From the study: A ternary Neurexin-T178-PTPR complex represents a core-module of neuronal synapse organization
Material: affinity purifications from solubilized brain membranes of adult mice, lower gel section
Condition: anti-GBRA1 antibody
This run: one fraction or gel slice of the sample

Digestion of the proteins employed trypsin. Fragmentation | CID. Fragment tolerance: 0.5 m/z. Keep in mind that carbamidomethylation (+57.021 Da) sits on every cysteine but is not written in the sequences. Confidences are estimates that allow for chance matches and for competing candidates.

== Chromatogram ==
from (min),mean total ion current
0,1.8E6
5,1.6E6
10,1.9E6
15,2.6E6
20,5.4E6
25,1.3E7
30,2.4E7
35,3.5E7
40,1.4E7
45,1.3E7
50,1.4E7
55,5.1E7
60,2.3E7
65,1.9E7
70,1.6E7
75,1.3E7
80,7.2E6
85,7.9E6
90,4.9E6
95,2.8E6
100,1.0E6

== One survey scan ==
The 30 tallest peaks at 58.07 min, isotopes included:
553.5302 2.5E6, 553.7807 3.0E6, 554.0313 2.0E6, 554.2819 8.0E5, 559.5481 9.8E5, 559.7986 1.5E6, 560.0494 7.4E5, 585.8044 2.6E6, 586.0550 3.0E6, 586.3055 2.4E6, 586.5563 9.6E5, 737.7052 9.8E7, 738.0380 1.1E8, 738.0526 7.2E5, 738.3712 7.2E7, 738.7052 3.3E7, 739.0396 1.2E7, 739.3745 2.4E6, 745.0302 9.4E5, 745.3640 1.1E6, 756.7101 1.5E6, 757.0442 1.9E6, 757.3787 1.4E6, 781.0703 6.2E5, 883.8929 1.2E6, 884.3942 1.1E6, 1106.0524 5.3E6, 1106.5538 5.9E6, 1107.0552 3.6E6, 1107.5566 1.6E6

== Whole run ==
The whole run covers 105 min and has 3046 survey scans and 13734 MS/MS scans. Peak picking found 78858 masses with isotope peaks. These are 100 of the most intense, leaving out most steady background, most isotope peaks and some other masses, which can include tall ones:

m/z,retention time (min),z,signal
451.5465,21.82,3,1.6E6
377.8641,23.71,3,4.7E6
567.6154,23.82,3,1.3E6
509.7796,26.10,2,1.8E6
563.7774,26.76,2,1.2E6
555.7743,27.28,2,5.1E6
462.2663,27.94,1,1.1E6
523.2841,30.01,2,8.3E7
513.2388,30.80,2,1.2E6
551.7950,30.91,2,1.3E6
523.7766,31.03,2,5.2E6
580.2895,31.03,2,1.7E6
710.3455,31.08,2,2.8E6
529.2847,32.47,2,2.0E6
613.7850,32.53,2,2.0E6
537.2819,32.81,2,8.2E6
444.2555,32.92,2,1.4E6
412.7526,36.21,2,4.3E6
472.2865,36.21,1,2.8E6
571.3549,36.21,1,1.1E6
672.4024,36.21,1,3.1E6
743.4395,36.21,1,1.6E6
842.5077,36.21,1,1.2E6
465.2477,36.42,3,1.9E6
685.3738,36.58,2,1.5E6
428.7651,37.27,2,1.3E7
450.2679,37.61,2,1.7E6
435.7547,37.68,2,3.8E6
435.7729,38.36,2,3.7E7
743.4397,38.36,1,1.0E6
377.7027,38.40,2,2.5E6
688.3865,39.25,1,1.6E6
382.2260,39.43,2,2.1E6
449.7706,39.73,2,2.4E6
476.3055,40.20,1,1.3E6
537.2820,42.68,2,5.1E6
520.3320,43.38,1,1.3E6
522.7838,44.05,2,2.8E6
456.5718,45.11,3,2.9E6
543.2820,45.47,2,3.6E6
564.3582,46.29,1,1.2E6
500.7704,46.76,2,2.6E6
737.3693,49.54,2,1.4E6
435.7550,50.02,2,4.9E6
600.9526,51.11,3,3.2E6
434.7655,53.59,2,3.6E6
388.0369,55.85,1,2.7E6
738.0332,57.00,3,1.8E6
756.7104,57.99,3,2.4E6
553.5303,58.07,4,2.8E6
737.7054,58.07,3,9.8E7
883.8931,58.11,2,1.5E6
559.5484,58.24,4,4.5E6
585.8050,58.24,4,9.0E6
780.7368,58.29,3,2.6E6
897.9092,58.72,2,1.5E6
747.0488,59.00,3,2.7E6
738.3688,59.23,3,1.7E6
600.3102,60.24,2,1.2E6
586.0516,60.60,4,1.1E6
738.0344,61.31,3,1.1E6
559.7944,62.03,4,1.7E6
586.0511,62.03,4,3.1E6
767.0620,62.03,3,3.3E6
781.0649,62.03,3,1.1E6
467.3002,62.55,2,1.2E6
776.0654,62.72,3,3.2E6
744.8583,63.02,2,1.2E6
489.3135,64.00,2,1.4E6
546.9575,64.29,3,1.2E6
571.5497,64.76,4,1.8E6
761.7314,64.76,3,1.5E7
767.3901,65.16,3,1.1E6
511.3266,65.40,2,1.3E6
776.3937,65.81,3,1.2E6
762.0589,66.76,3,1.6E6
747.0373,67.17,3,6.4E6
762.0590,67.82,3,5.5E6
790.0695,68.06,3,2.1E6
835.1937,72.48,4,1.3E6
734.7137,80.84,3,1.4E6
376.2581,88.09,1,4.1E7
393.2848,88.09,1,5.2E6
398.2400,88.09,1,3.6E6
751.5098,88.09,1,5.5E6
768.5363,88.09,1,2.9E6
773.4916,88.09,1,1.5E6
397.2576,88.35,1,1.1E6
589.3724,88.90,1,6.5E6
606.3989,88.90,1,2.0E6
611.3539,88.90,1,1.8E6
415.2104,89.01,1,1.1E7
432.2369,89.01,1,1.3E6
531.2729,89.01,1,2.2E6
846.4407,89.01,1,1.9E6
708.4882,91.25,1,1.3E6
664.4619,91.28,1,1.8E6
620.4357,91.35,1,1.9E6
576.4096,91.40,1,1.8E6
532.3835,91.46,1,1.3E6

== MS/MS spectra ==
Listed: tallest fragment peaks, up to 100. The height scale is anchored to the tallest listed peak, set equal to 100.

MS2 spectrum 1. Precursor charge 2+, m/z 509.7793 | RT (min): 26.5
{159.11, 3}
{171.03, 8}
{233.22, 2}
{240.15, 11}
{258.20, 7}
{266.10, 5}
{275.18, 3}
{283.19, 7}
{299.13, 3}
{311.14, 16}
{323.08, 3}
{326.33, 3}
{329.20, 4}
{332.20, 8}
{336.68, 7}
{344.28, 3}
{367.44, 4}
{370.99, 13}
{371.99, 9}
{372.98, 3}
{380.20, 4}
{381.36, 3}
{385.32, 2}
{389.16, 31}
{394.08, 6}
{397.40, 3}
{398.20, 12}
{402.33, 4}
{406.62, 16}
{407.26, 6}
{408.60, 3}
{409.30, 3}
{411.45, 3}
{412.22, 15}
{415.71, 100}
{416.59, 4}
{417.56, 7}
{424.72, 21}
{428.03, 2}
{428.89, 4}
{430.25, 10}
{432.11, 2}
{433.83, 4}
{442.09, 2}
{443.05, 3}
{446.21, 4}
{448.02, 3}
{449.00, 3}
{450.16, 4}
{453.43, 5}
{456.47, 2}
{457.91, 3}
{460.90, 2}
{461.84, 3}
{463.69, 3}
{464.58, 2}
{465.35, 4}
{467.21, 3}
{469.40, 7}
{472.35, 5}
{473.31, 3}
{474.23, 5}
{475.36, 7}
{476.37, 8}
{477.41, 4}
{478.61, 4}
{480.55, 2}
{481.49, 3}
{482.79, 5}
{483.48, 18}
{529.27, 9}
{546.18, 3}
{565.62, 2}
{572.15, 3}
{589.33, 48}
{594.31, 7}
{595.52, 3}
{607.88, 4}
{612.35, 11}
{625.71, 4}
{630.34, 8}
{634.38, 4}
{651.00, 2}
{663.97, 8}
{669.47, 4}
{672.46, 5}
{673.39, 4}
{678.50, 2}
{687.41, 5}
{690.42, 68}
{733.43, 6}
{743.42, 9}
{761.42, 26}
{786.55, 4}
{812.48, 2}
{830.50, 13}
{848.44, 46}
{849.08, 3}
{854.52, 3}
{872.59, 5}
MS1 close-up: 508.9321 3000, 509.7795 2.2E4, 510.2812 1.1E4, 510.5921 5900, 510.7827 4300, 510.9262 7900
Best hit: GLSATVTGGQK
Conf.: 0.99
Ion assignments:
* 275.18 = y2
* 332.20 = y3
* 389.16 = y4
* 589.33 = y6
* 690.42 = y7
* 761.42 = y8
* 848.44 = y9
* 424.72 = y9^2+
* 171.03 = b2
* 329.20 = b4
* 430.25 = b5
* 529.27 = b6
* 630.34 = b7
* 687.41 = b8
* 743.42 = y8-H2O
* 830.50 = y9-H2O
* 415.71 = y9-H2O^2+
* 240.15 = b3-H2O
* 311.14 = b4-H2O
* 412.22 = b5-H2O
* 612.35 = b7-H2O
* 854.52 = b10-H2O

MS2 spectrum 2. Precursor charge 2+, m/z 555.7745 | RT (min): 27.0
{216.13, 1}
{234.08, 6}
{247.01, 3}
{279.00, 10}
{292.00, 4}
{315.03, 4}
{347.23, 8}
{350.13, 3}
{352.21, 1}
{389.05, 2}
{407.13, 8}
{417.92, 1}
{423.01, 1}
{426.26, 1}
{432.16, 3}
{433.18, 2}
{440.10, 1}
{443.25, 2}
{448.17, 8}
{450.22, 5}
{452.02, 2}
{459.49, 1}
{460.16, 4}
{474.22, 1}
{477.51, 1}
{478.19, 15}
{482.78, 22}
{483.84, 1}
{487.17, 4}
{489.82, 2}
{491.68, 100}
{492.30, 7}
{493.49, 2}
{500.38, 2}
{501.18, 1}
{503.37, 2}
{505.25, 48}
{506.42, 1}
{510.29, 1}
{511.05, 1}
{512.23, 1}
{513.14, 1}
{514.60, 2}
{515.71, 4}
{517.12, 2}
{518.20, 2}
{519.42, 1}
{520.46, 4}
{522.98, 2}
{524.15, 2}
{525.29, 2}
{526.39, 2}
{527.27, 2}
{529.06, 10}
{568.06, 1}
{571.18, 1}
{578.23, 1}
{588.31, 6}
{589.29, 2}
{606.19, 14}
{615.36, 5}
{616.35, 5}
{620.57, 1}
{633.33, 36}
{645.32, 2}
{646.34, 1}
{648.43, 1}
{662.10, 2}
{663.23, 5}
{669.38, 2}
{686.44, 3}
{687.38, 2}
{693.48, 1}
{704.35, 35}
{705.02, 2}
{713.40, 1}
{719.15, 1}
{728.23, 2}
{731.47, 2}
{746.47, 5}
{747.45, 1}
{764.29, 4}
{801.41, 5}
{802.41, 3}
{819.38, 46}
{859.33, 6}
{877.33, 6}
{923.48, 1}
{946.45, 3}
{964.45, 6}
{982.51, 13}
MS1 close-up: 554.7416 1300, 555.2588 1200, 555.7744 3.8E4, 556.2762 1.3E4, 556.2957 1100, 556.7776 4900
Best hit: GAYDAQGTLSK
Conf.: 0.99
Ion assignments:
* 234.08 = y2
* 347.23 = y3
* 448.17 = y4
* 505.25 = y5
* 633.33 = y6
* 704.35 = y7
* 819.38 = y8
* 982.51 = y9
* 491.68 = y9^2+
* 527.27 = y10^2+
* 292.00 = b3
* 407.13 = b4
* 478.19 = b5
* 606.19 = b6
* 663.23 = b7
* 764.29 = b8
* 877.33 = b9
* 487.17 = y5-H2O
* 615.36 = y6-H2O
* 616.35 = y6-NH3
* 686.44 = y7-H2O
* 801.41 = y8-H2O
* 482.78 = y9-H2O^2+
* 460.16 = b5-H2O
* 859.33 = b9-H2O
* 946.45 = b10-H2O
* 506.42 = y5 iso1

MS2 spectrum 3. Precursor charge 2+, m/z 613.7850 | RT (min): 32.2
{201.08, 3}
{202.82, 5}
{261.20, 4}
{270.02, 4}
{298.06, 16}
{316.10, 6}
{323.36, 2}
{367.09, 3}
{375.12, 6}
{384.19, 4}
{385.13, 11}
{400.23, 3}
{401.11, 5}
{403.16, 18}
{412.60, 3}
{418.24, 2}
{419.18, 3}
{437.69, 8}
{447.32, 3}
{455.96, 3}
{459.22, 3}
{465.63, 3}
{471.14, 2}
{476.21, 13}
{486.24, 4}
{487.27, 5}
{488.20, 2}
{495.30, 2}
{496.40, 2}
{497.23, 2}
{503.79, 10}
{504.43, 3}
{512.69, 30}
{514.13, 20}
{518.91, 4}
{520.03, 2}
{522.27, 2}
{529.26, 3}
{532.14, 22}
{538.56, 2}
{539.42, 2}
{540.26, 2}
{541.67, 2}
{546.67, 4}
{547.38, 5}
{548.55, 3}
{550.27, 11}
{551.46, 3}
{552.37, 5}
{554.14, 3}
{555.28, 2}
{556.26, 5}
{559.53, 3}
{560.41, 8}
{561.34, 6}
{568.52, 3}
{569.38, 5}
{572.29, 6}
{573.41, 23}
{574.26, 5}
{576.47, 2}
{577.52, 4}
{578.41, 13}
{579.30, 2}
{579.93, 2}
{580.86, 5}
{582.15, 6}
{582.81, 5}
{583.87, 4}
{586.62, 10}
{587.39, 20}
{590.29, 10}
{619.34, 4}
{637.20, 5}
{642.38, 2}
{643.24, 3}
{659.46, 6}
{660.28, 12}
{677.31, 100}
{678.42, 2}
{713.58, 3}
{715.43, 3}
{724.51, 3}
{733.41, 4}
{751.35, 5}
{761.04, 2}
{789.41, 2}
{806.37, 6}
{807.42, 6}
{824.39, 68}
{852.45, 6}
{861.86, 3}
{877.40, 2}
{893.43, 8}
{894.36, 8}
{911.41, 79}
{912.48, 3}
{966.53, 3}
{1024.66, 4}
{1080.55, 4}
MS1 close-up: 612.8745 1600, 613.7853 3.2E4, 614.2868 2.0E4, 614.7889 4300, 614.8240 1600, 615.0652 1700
Best hit: DSLSFSNTNNK
Conf.: 0.99
Ion assignments:
* 261.20 = y2
* 476.21 = y4
* 590.29 = y5
* 677.31 = y6
* 824.39 = y7
* 911.41 = y8
* 512.69 = y9^2+
* 316.10 = b3
* 403.16 = b4
* 550.27 = b5
* 637.20 = b6
* 751.35 = b7
* 852.45 = b8
* 459.22 = y4-NH3
* 572.29 = y5-H2O
* 660.28 = y6-NH3
* 806.37 = y7-H2O
* 893.43 = y8-H2O
* 894.36 = y8-NH3
* 503.79 = y9-H2O^2+
* 298.06 = b3-H2O
* 385.13 = b4-H2O
* 532.14 = b5-H2O
* 619.34 = b6-H2O
* 551.46 = b5 iso1
* 678.42 = y6 iso1
* 912.48 = y8 iso1

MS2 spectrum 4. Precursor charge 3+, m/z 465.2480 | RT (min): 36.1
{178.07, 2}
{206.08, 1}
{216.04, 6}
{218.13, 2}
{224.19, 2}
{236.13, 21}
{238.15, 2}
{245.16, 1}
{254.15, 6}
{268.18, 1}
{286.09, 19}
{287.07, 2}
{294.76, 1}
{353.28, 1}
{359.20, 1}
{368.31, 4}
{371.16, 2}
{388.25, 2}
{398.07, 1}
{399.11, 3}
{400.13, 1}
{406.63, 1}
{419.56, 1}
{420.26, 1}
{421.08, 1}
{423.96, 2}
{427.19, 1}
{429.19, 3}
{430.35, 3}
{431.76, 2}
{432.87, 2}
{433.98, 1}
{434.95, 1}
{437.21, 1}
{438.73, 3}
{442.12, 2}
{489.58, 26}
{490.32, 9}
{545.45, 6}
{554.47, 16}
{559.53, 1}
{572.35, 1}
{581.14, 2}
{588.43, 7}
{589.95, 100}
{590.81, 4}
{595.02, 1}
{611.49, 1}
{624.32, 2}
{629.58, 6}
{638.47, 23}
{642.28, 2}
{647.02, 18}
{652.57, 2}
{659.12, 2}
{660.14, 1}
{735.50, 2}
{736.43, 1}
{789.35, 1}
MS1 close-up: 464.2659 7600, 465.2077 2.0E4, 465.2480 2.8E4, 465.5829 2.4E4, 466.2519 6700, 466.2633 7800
Best hit: TNAENEFVTIKK
Conf.: 0.99
Ion assignments:
* 588.43 = y5
* 735.50 = y6
* 368.31 = y6^2+
* 432.87 = y7^2+
* 554.47 = y9^2+
* 589.95 = y10^2+
* 647.02 = y11^2+
* 216.04 = b2
* 423.96 = y7-H2O^2+
* 545.45 = y9-H2O^2+
* 399.11 = b4-NH3
* 642.28 = b6-NH3
* 489.58 = y4 or y8^2+
* 400.13 = b4-NH3 iso1
* 736.43 = y6 iso1

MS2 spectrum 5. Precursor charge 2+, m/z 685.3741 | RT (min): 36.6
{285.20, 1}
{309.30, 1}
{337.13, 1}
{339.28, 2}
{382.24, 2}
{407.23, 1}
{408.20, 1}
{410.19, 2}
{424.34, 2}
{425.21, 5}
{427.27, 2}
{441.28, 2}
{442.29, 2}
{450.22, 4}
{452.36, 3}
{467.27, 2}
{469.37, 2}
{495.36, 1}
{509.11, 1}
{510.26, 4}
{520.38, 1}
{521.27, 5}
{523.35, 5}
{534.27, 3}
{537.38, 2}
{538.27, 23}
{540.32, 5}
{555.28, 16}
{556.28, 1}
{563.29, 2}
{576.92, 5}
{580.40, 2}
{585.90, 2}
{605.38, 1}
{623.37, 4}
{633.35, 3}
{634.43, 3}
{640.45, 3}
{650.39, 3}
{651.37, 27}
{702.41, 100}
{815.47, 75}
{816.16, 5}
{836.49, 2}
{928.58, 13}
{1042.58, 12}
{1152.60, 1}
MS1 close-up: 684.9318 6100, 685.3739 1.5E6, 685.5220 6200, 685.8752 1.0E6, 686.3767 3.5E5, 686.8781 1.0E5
Best hit: GAAQNIIPASTGAAK
Conf.: 0.99
Ion assignments:
* 534.27 = y6
* 702.41 = y8
* 815.47 = y9
* 928.58 = y10
* 1042.58 = y11
* 585.90 = y12^2+
* 442.29 = b5
* 555.28 = b6
* 836.49 = b9
* 425.21 = b5-NH3
* 537.38 = b6-H2O
* 538.27 = b6-NH3
* 650.39 = b7-H2O
* 651.37 = b7-NH3
* 640.45 = a7
* 556.28 = b6 iso1

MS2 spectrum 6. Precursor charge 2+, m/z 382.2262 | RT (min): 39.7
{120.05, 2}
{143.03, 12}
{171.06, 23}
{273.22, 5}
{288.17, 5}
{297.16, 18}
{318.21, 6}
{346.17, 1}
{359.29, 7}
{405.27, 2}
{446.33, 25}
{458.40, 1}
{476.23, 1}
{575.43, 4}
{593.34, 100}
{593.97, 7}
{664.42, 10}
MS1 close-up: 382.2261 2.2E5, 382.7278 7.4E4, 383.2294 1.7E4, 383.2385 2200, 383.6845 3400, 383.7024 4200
Best hit: VAFSALR
Conf.: 0.50
Other possibilities: VAFSAIR (confidence 0.50)
Ion assignments for the leading candidate:
* 288.17 = y2
* 359.29 = y3
* 446.33 = y4
* 593.34 = y5
* 297.16 = y5^2+
* 664.42 = y6
* 171.06 = b2
* 318.21 = b3
* 405.27 = b4
* 476.23 = b5
* 575.43 = y5-H2O
* 143.03 = a2
* 120.05 = imm(F)

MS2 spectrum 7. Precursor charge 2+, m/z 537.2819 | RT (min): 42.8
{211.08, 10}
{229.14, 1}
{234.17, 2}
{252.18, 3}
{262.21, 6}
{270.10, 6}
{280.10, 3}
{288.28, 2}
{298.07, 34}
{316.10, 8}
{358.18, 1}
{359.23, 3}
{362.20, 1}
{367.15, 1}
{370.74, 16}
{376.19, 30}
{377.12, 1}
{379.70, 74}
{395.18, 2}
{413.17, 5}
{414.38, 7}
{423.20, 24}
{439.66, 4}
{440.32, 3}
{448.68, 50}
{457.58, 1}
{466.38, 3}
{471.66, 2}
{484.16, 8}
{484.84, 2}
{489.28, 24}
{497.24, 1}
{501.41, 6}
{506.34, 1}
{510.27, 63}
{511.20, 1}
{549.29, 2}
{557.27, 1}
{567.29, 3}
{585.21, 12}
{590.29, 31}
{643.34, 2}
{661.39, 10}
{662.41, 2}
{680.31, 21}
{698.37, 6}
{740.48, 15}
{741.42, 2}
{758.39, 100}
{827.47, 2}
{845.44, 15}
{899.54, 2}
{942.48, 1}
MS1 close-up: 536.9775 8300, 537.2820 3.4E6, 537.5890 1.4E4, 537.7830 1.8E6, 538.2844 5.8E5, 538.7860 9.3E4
Best hit: (+27.99)-LSSPATLNSR
Conf.: 0.60
Other possibilities: LS(+27.99)SPATLNSR (confidence 0.25)
Ion assignments for the leading candidate:
* 262.21 = y2
* 376.19 = y3
* 489.28 = y4
* 590.29 = y5
* 661.39 = y6
* 758.39 = y7
* 379.70 = y7^2+
* 845.44 = y8
* 423.20 = y8^2+
* 229.14 = b2
* 316.10 = b3
* 413.17 = b4
* 484.16 = b5
* 585.21 = b6
* 698.37 = b7
* 359.23 = y3-NH3
* 643.34 = y6-H2O
* 740.48 = y7-H2O
* 370.74 = y7-H2O^2+
* 827.47 = y8-H2O
* 211.08 = b2-H2O
* 298.07 = b3-H2O
* 395.18 = b4-H2O
* 567.29 = b6-H2O
* 680.31 = b7-H2O
* 288.28 = a3
* 377.12 = y3 iso1
* 662.41 = y6 iso1

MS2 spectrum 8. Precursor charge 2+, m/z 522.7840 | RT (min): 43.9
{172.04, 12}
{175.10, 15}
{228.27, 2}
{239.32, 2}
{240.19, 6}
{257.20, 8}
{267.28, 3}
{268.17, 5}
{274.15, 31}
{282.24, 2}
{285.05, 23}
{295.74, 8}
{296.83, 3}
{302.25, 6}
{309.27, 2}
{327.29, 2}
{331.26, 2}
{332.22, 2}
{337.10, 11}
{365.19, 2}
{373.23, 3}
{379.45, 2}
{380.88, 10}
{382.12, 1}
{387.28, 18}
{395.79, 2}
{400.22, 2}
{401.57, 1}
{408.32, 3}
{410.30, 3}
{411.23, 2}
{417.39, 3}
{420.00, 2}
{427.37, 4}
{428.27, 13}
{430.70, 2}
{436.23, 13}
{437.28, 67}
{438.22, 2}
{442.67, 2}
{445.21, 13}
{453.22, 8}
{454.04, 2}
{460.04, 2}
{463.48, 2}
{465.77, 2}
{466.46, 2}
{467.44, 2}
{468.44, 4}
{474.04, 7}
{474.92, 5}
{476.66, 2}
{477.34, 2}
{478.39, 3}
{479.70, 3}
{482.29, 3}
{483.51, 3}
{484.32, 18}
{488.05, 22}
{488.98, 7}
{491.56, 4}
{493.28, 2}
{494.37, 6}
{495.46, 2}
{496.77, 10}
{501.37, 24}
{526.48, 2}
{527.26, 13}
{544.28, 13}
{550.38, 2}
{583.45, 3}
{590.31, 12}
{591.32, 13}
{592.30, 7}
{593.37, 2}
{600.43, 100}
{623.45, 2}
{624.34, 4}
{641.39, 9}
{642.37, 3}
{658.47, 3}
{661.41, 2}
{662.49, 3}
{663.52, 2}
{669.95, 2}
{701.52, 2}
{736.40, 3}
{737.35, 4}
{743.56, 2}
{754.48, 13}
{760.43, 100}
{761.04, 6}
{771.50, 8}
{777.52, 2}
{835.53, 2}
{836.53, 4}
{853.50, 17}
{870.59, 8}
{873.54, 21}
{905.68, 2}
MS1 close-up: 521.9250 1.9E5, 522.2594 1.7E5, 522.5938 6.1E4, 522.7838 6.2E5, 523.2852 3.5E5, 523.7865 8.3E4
Best hit: GNLCVNLVR
Conf.: 0.85
Other possibilities: GNLCVNIVR (confidence 0.10)
Ion assignments for the leading candidate:
* 175.10 = y1
* 274.15 = y2
* 387.28 = y3
* 501.37 = y4
* 600.43 = y5
* 760.43 = y6
* 380.88 = y6^2+
* 873.54 = y7
* 437.28 = y7^2+
* 172.04 = b2
* 285.05 = b3
* 445.21 = b4
* 544.28 = b5
* 658.47 = b6
* 771.50 = b7
* 870.59 = b8
* 484.32 = y4-NH3
* 583.45 = y5-NH3
* 268.17 = b3-NH3
* 428.27 = b4-NH3
* 527.26 = b5-NH3
* 641.39 = b6-NH3
* 853.50 = b8-NH3
* 642.37 = b6-NH3 iso1

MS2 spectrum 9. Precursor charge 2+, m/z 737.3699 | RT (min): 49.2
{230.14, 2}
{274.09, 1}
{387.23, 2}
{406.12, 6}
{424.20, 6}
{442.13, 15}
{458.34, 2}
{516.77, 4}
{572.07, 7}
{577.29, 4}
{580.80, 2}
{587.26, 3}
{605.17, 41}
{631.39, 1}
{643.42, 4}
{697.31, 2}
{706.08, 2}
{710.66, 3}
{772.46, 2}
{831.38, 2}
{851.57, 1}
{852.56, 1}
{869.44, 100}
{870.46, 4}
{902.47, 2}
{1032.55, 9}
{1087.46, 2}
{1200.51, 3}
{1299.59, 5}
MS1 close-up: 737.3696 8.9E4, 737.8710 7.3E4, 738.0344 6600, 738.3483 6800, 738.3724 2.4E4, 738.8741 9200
Best hit: (-17.03)-QTTQYPEANALVR
Conf.: 0.99
Ion assignments:
* 274.09 = y2
* 387.23 = y3
* 458.34 = y4
* 643.42 = y6
* 869.44 = y8
* 1032.55 = y9
* 516.77 = y9^2+
* 580.80 = y10^2+
* 442.13 = b4
* 605.17 = b5
* 831.38 = b7
* 902.47 = b8
* 1087.46 = b10
* 1200.51 = b11
* 1299.59 = b12
* 424.20 = b4-H2O
* 587.26 = b5-H2O
* 577.29 = a5
* 870.46 = y8 iso1

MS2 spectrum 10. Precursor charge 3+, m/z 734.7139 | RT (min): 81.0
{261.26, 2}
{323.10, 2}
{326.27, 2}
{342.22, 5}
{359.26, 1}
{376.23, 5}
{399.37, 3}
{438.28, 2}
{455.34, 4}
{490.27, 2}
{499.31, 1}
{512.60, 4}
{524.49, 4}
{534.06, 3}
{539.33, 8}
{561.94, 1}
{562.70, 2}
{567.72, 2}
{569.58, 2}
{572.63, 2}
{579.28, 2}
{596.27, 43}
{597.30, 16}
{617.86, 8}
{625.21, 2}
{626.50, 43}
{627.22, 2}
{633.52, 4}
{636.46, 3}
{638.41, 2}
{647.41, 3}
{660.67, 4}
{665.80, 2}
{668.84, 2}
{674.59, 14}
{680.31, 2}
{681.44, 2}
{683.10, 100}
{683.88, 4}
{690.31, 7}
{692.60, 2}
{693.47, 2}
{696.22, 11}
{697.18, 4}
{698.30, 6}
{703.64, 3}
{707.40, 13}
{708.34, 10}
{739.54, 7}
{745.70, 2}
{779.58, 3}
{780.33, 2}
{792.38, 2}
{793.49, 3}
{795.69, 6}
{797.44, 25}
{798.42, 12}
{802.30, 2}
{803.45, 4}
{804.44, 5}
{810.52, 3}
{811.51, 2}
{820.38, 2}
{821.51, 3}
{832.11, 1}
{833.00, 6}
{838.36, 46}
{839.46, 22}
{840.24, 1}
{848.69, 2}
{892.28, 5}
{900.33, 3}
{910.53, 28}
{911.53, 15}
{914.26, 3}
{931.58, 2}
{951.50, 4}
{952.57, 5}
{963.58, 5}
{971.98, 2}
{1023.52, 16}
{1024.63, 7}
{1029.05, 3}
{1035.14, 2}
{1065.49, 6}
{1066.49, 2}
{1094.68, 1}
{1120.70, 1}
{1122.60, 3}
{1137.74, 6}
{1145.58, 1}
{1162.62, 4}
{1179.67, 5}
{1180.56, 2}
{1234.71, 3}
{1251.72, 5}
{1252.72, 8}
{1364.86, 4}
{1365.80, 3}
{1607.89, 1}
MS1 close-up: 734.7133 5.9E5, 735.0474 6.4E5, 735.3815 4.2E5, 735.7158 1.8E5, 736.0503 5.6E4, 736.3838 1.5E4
Best hit: VPEGDVTVILNNLLEGYDNK
Conf.: 0.99
Ion assignments:
* 376.23 = y3
* 539.33 = y4
* 596.27 = y5
* 838.36 = y7
* 951.50 = y8
* 1065.49 = y9
* 1179.67 = y10
* 803.45 = y14^2+
* 698.30 = b7
* 797.44 = b8
* 1023.52 = b10
* 1137.74 = b11
* 1251.72 = b12
* 626.50 = b12^2+
* 1364.86 = b13
* 683.10 = b13^2+
* 739.54 = b14^2+
* 707.40 = y6-H2O
* 820.38 = y7-H2O
* 910.53 = b9 or y16^2+
* 798.42 = b8 iso1
* 839.46 = y7 iso1
* 1024.63 = b10 iso1
* 1066.49 = y9 iso1
* 1180.56 = y10 iso1
* 1365.80 = b13 iso1

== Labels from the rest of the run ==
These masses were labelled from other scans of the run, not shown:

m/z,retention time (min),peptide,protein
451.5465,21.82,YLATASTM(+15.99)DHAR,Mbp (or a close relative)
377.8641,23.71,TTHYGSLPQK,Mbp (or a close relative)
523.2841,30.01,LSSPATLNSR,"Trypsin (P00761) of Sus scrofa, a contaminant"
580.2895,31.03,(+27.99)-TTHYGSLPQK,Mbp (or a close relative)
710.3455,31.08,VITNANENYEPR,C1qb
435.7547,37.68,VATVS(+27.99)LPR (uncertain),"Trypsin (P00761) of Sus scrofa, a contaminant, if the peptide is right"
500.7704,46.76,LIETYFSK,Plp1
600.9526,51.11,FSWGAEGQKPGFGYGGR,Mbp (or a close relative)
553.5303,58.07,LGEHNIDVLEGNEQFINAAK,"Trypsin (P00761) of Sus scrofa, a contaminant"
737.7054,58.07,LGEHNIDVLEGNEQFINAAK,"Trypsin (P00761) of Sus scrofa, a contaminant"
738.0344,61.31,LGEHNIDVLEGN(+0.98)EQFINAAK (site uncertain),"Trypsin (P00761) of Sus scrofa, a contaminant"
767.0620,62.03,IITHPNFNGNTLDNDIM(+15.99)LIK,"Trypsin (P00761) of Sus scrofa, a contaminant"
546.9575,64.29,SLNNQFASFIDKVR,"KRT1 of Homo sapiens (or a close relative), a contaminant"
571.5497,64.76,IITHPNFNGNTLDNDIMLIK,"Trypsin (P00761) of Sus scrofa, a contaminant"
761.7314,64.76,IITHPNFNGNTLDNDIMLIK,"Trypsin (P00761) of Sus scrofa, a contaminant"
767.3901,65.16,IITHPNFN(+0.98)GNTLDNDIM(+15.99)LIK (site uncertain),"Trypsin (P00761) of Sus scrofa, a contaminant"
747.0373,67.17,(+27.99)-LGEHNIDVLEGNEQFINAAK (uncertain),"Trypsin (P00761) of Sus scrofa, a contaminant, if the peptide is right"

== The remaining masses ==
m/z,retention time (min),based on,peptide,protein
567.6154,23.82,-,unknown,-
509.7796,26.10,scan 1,GLSATVTGGQK,Plp1
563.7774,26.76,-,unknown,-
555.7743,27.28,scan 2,GAYDAQGTLSK,Mbp (or a close relative)
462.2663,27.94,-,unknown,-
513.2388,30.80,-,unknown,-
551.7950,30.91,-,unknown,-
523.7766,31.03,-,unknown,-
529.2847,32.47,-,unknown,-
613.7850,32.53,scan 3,DSLSFSNTNNK,C1qa
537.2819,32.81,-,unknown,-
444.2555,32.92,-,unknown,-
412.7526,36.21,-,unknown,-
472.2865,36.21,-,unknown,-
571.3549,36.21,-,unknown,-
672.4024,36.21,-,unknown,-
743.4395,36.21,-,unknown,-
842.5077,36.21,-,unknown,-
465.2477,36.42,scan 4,TNAENEFVTIKK,"KRT1 of Homo sapiens (or a close relative), a contaminant"
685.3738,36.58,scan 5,GAAQNIIPASTGAAK,Gapdh
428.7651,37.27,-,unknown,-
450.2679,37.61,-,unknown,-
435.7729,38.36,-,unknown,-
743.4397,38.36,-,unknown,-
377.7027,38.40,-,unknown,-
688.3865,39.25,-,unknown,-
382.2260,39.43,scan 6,VAFSALR (I or L uncertain),Cbln1 (or a close relative)
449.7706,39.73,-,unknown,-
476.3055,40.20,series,"probably a PEG-type polymer or detergent, one of a series with steps of C2H4O",-
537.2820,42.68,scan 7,(+27.99)-LSSPATLNSR (site uncertain),"Trypsin (P00761) of Sus scrofa, a contaminant"
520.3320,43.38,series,"probably a PEG-type polymer or detergent, one of a series with steps of C2H4O",-
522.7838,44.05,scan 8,GNLCVNLVR,C1qb
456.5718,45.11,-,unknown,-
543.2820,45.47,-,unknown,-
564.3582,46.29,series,"probably a PEG-type polymer or detergent, one of a series with steps of C2H4O",-
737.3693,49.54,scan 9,(-17.03)-QTTQYPEANALVR,C1qc
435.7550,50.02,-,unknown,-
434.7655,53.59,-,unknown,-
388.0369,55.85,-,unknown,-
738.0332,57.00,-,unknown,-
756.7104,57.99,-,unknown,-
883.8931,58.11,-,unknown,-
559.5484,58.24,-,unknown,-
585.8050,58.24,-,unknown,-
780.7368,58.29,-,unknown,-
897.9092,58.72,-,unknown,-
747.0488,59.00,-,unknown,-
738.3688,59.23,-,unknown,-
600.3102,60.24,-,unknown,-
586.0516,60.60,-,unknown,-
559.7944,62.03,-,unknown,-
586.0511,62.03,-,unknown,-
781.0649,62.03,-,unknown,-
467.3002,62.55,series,"probably a PEG-type polymer or detergent, one of a series with steps of C2H4O",-
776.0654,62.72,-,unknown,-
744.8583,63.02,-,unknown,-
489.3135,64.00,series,"probably a PEG-type polymer or detergent, one of a series with steps of C2H4O",-
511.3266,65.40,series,"probably a PEG-type polymer or detergent, one of a series with steps of C2H4O",-
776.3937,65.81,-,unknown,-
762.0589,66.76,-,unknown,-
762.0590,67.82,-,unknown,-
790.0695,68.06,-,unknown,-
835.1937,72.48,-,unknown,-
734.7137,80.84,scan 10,VPEGDVTVILNNLLEGYDNK,Gabrg2
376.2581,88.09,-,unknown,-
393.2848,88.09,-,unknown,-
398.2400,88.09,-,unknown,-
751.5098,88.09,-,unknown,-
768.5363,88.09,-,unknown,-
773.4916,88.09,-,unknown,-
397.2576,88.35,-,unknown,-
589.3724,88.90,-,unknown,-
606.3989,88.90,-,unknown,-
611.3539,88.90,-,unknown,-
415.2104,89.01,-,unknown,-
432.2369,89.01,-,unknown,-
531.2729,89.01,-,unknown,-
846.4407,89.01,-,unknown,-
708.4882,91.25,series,"probably a PEG-type polymer or detergent, one of a series with steps of C2H4O",-
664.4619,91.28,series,"probably a PEG-type polymer or detergent, one of a series with steps of C2H4O",-
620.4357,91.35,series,"probably a PEG-type polymer or detergent, one of a series with steps of C2H4O",-
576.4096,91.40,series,"probably a PEG-type polymer or detergent, one of a series with steps of C2H4O",-
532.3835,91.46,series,"probably a PEG-type polymer or detergent, one of a series with steps of C2H4O",-

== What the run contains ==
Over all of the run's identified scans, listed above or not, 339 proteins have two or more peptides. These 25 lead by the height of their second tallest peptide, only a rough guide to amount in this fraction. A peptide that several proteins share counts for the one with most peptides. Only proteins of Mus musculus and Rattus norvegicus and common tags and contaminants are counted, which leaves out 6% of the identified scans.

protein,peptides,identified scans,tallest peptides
"Trypsin (P00761, Sus scrofa), a common contaminant",36,318,9.8E7 8.3E7 6.1E7
"Isoform 4 of Myelin basic protein (Mbp, P04370-4) (or a close relative)",18,146,6.6E6 5.7E6 5.4E6
"Complement C1q subcomponent subunit B (C1qb, P14106)",10,22,3.4E6 2.8E6 2.8E6
"Myelin proteolipid protein (Plp1, P60202)",10,23,2.6E6 1.8E6 1.7E6
"Keratin, type II cytoskeletal 1 (KRT1, P04264, Homo sapiens), a common contaminant",53,97,1.9E6 1.4E6 1.3E6
"Complement C1q subcomponent subunit C (C1qc, Q02105)",7,29,2.6E6 1.4E6 1.2E6
"Gamma-aminobutyric acid receptor subunit gamma-2 (Gabrg2, P22723)",15,48,1.4E6 1.2E6 5.8E5
"Complement C1q subcomponent subunit A (C1qa, P98086)",16,33,2.0E6 9.5E5 7.9E5
"LHFPL tetraspan subfamily member 4 protein (Lhfpl4, Q5U4E0)",10,23,1.5E6 9.3E5 7.9E5
"Syntaxin-1B (Stx1b, P61264)",20,41,8.4E5 8.3E5 4.3E5
"Glyceraldehyde-3-phosphate dehydrogenase (Gapdh, P16858)",21,43,1.5E6 6.4E5 4.9E5
"Keratin, type I cytoskeletal 10 (KRT10, P13645, Homo sapiens), a common contaminant",39,55,6.4E5 6.2E5 5.3E5
"Keratin, type I cytoskeletal 9 (KRT9, P35527, Homo sapiens), a common contaminant",34,53,1.1E6 5.5E5 4.3E5
"Gamma-aminobutyric acid receptor subunit beta-2 (Gabrb2, P63137)",16,58,4.9E5 4.6E5 3.5E5
"Large ribosomal subunit protein uL10 (Rplp0, P14869)",14,18,4.7E5 4.6E5 3.1E5
"LHFPL tetraspan subfamily member 3 protein (Lhfpl3, Q9CTN8)",9,14,6.9E5 4.0E5 3.9E5
"Gamma-aminobutyric acid receptor subunit gamma-3 (Gabrg3, P27681)",13,23,5.4E5 3.8E5 2.2E5
"Guanine nucleotide-binding protein G(o) subunit alpha (Gnao1, P18872)",17,27,5.4E5 3.5E5 3.2E5
"Guanine nucleotide-binding protein G(I)/G(S)/G(T) subunit beta-1 (Gnb1, P62874)",17,23,6.8E5 3.5E5 3.1E5
"Keratin, type II cytoskeletal 2 epidermal (KRT2, P35908, Homo sapiens), a common contaminant",27,35,4.5E5 3.3E5 3.2E5
"Gamma-aminobutyric acid receptor subunit alpha-1 (Gabra1, P62812)",22,35,4.1E5 3.3E5 3.0E5
"Synaptosomal-associated protein 25 (Snap25, P60879)",15,29,7.7E5 3.2E5 2.1E5
"Ras-related protein Rab-3A (Rab3a, P63011)",10,17,3.4E5 3.1E5 2.6E5
"Calcium/calmodulin-dependent protein kinase type II subunit alpha (Camk2a, P11798)",22,57,6.3E5 2.8E5 2.3E5
"V-type proton ATPase subunit d 1 (Atp6v0d1, P51863)",11,12,4.5E5 2.7E5 2.0E5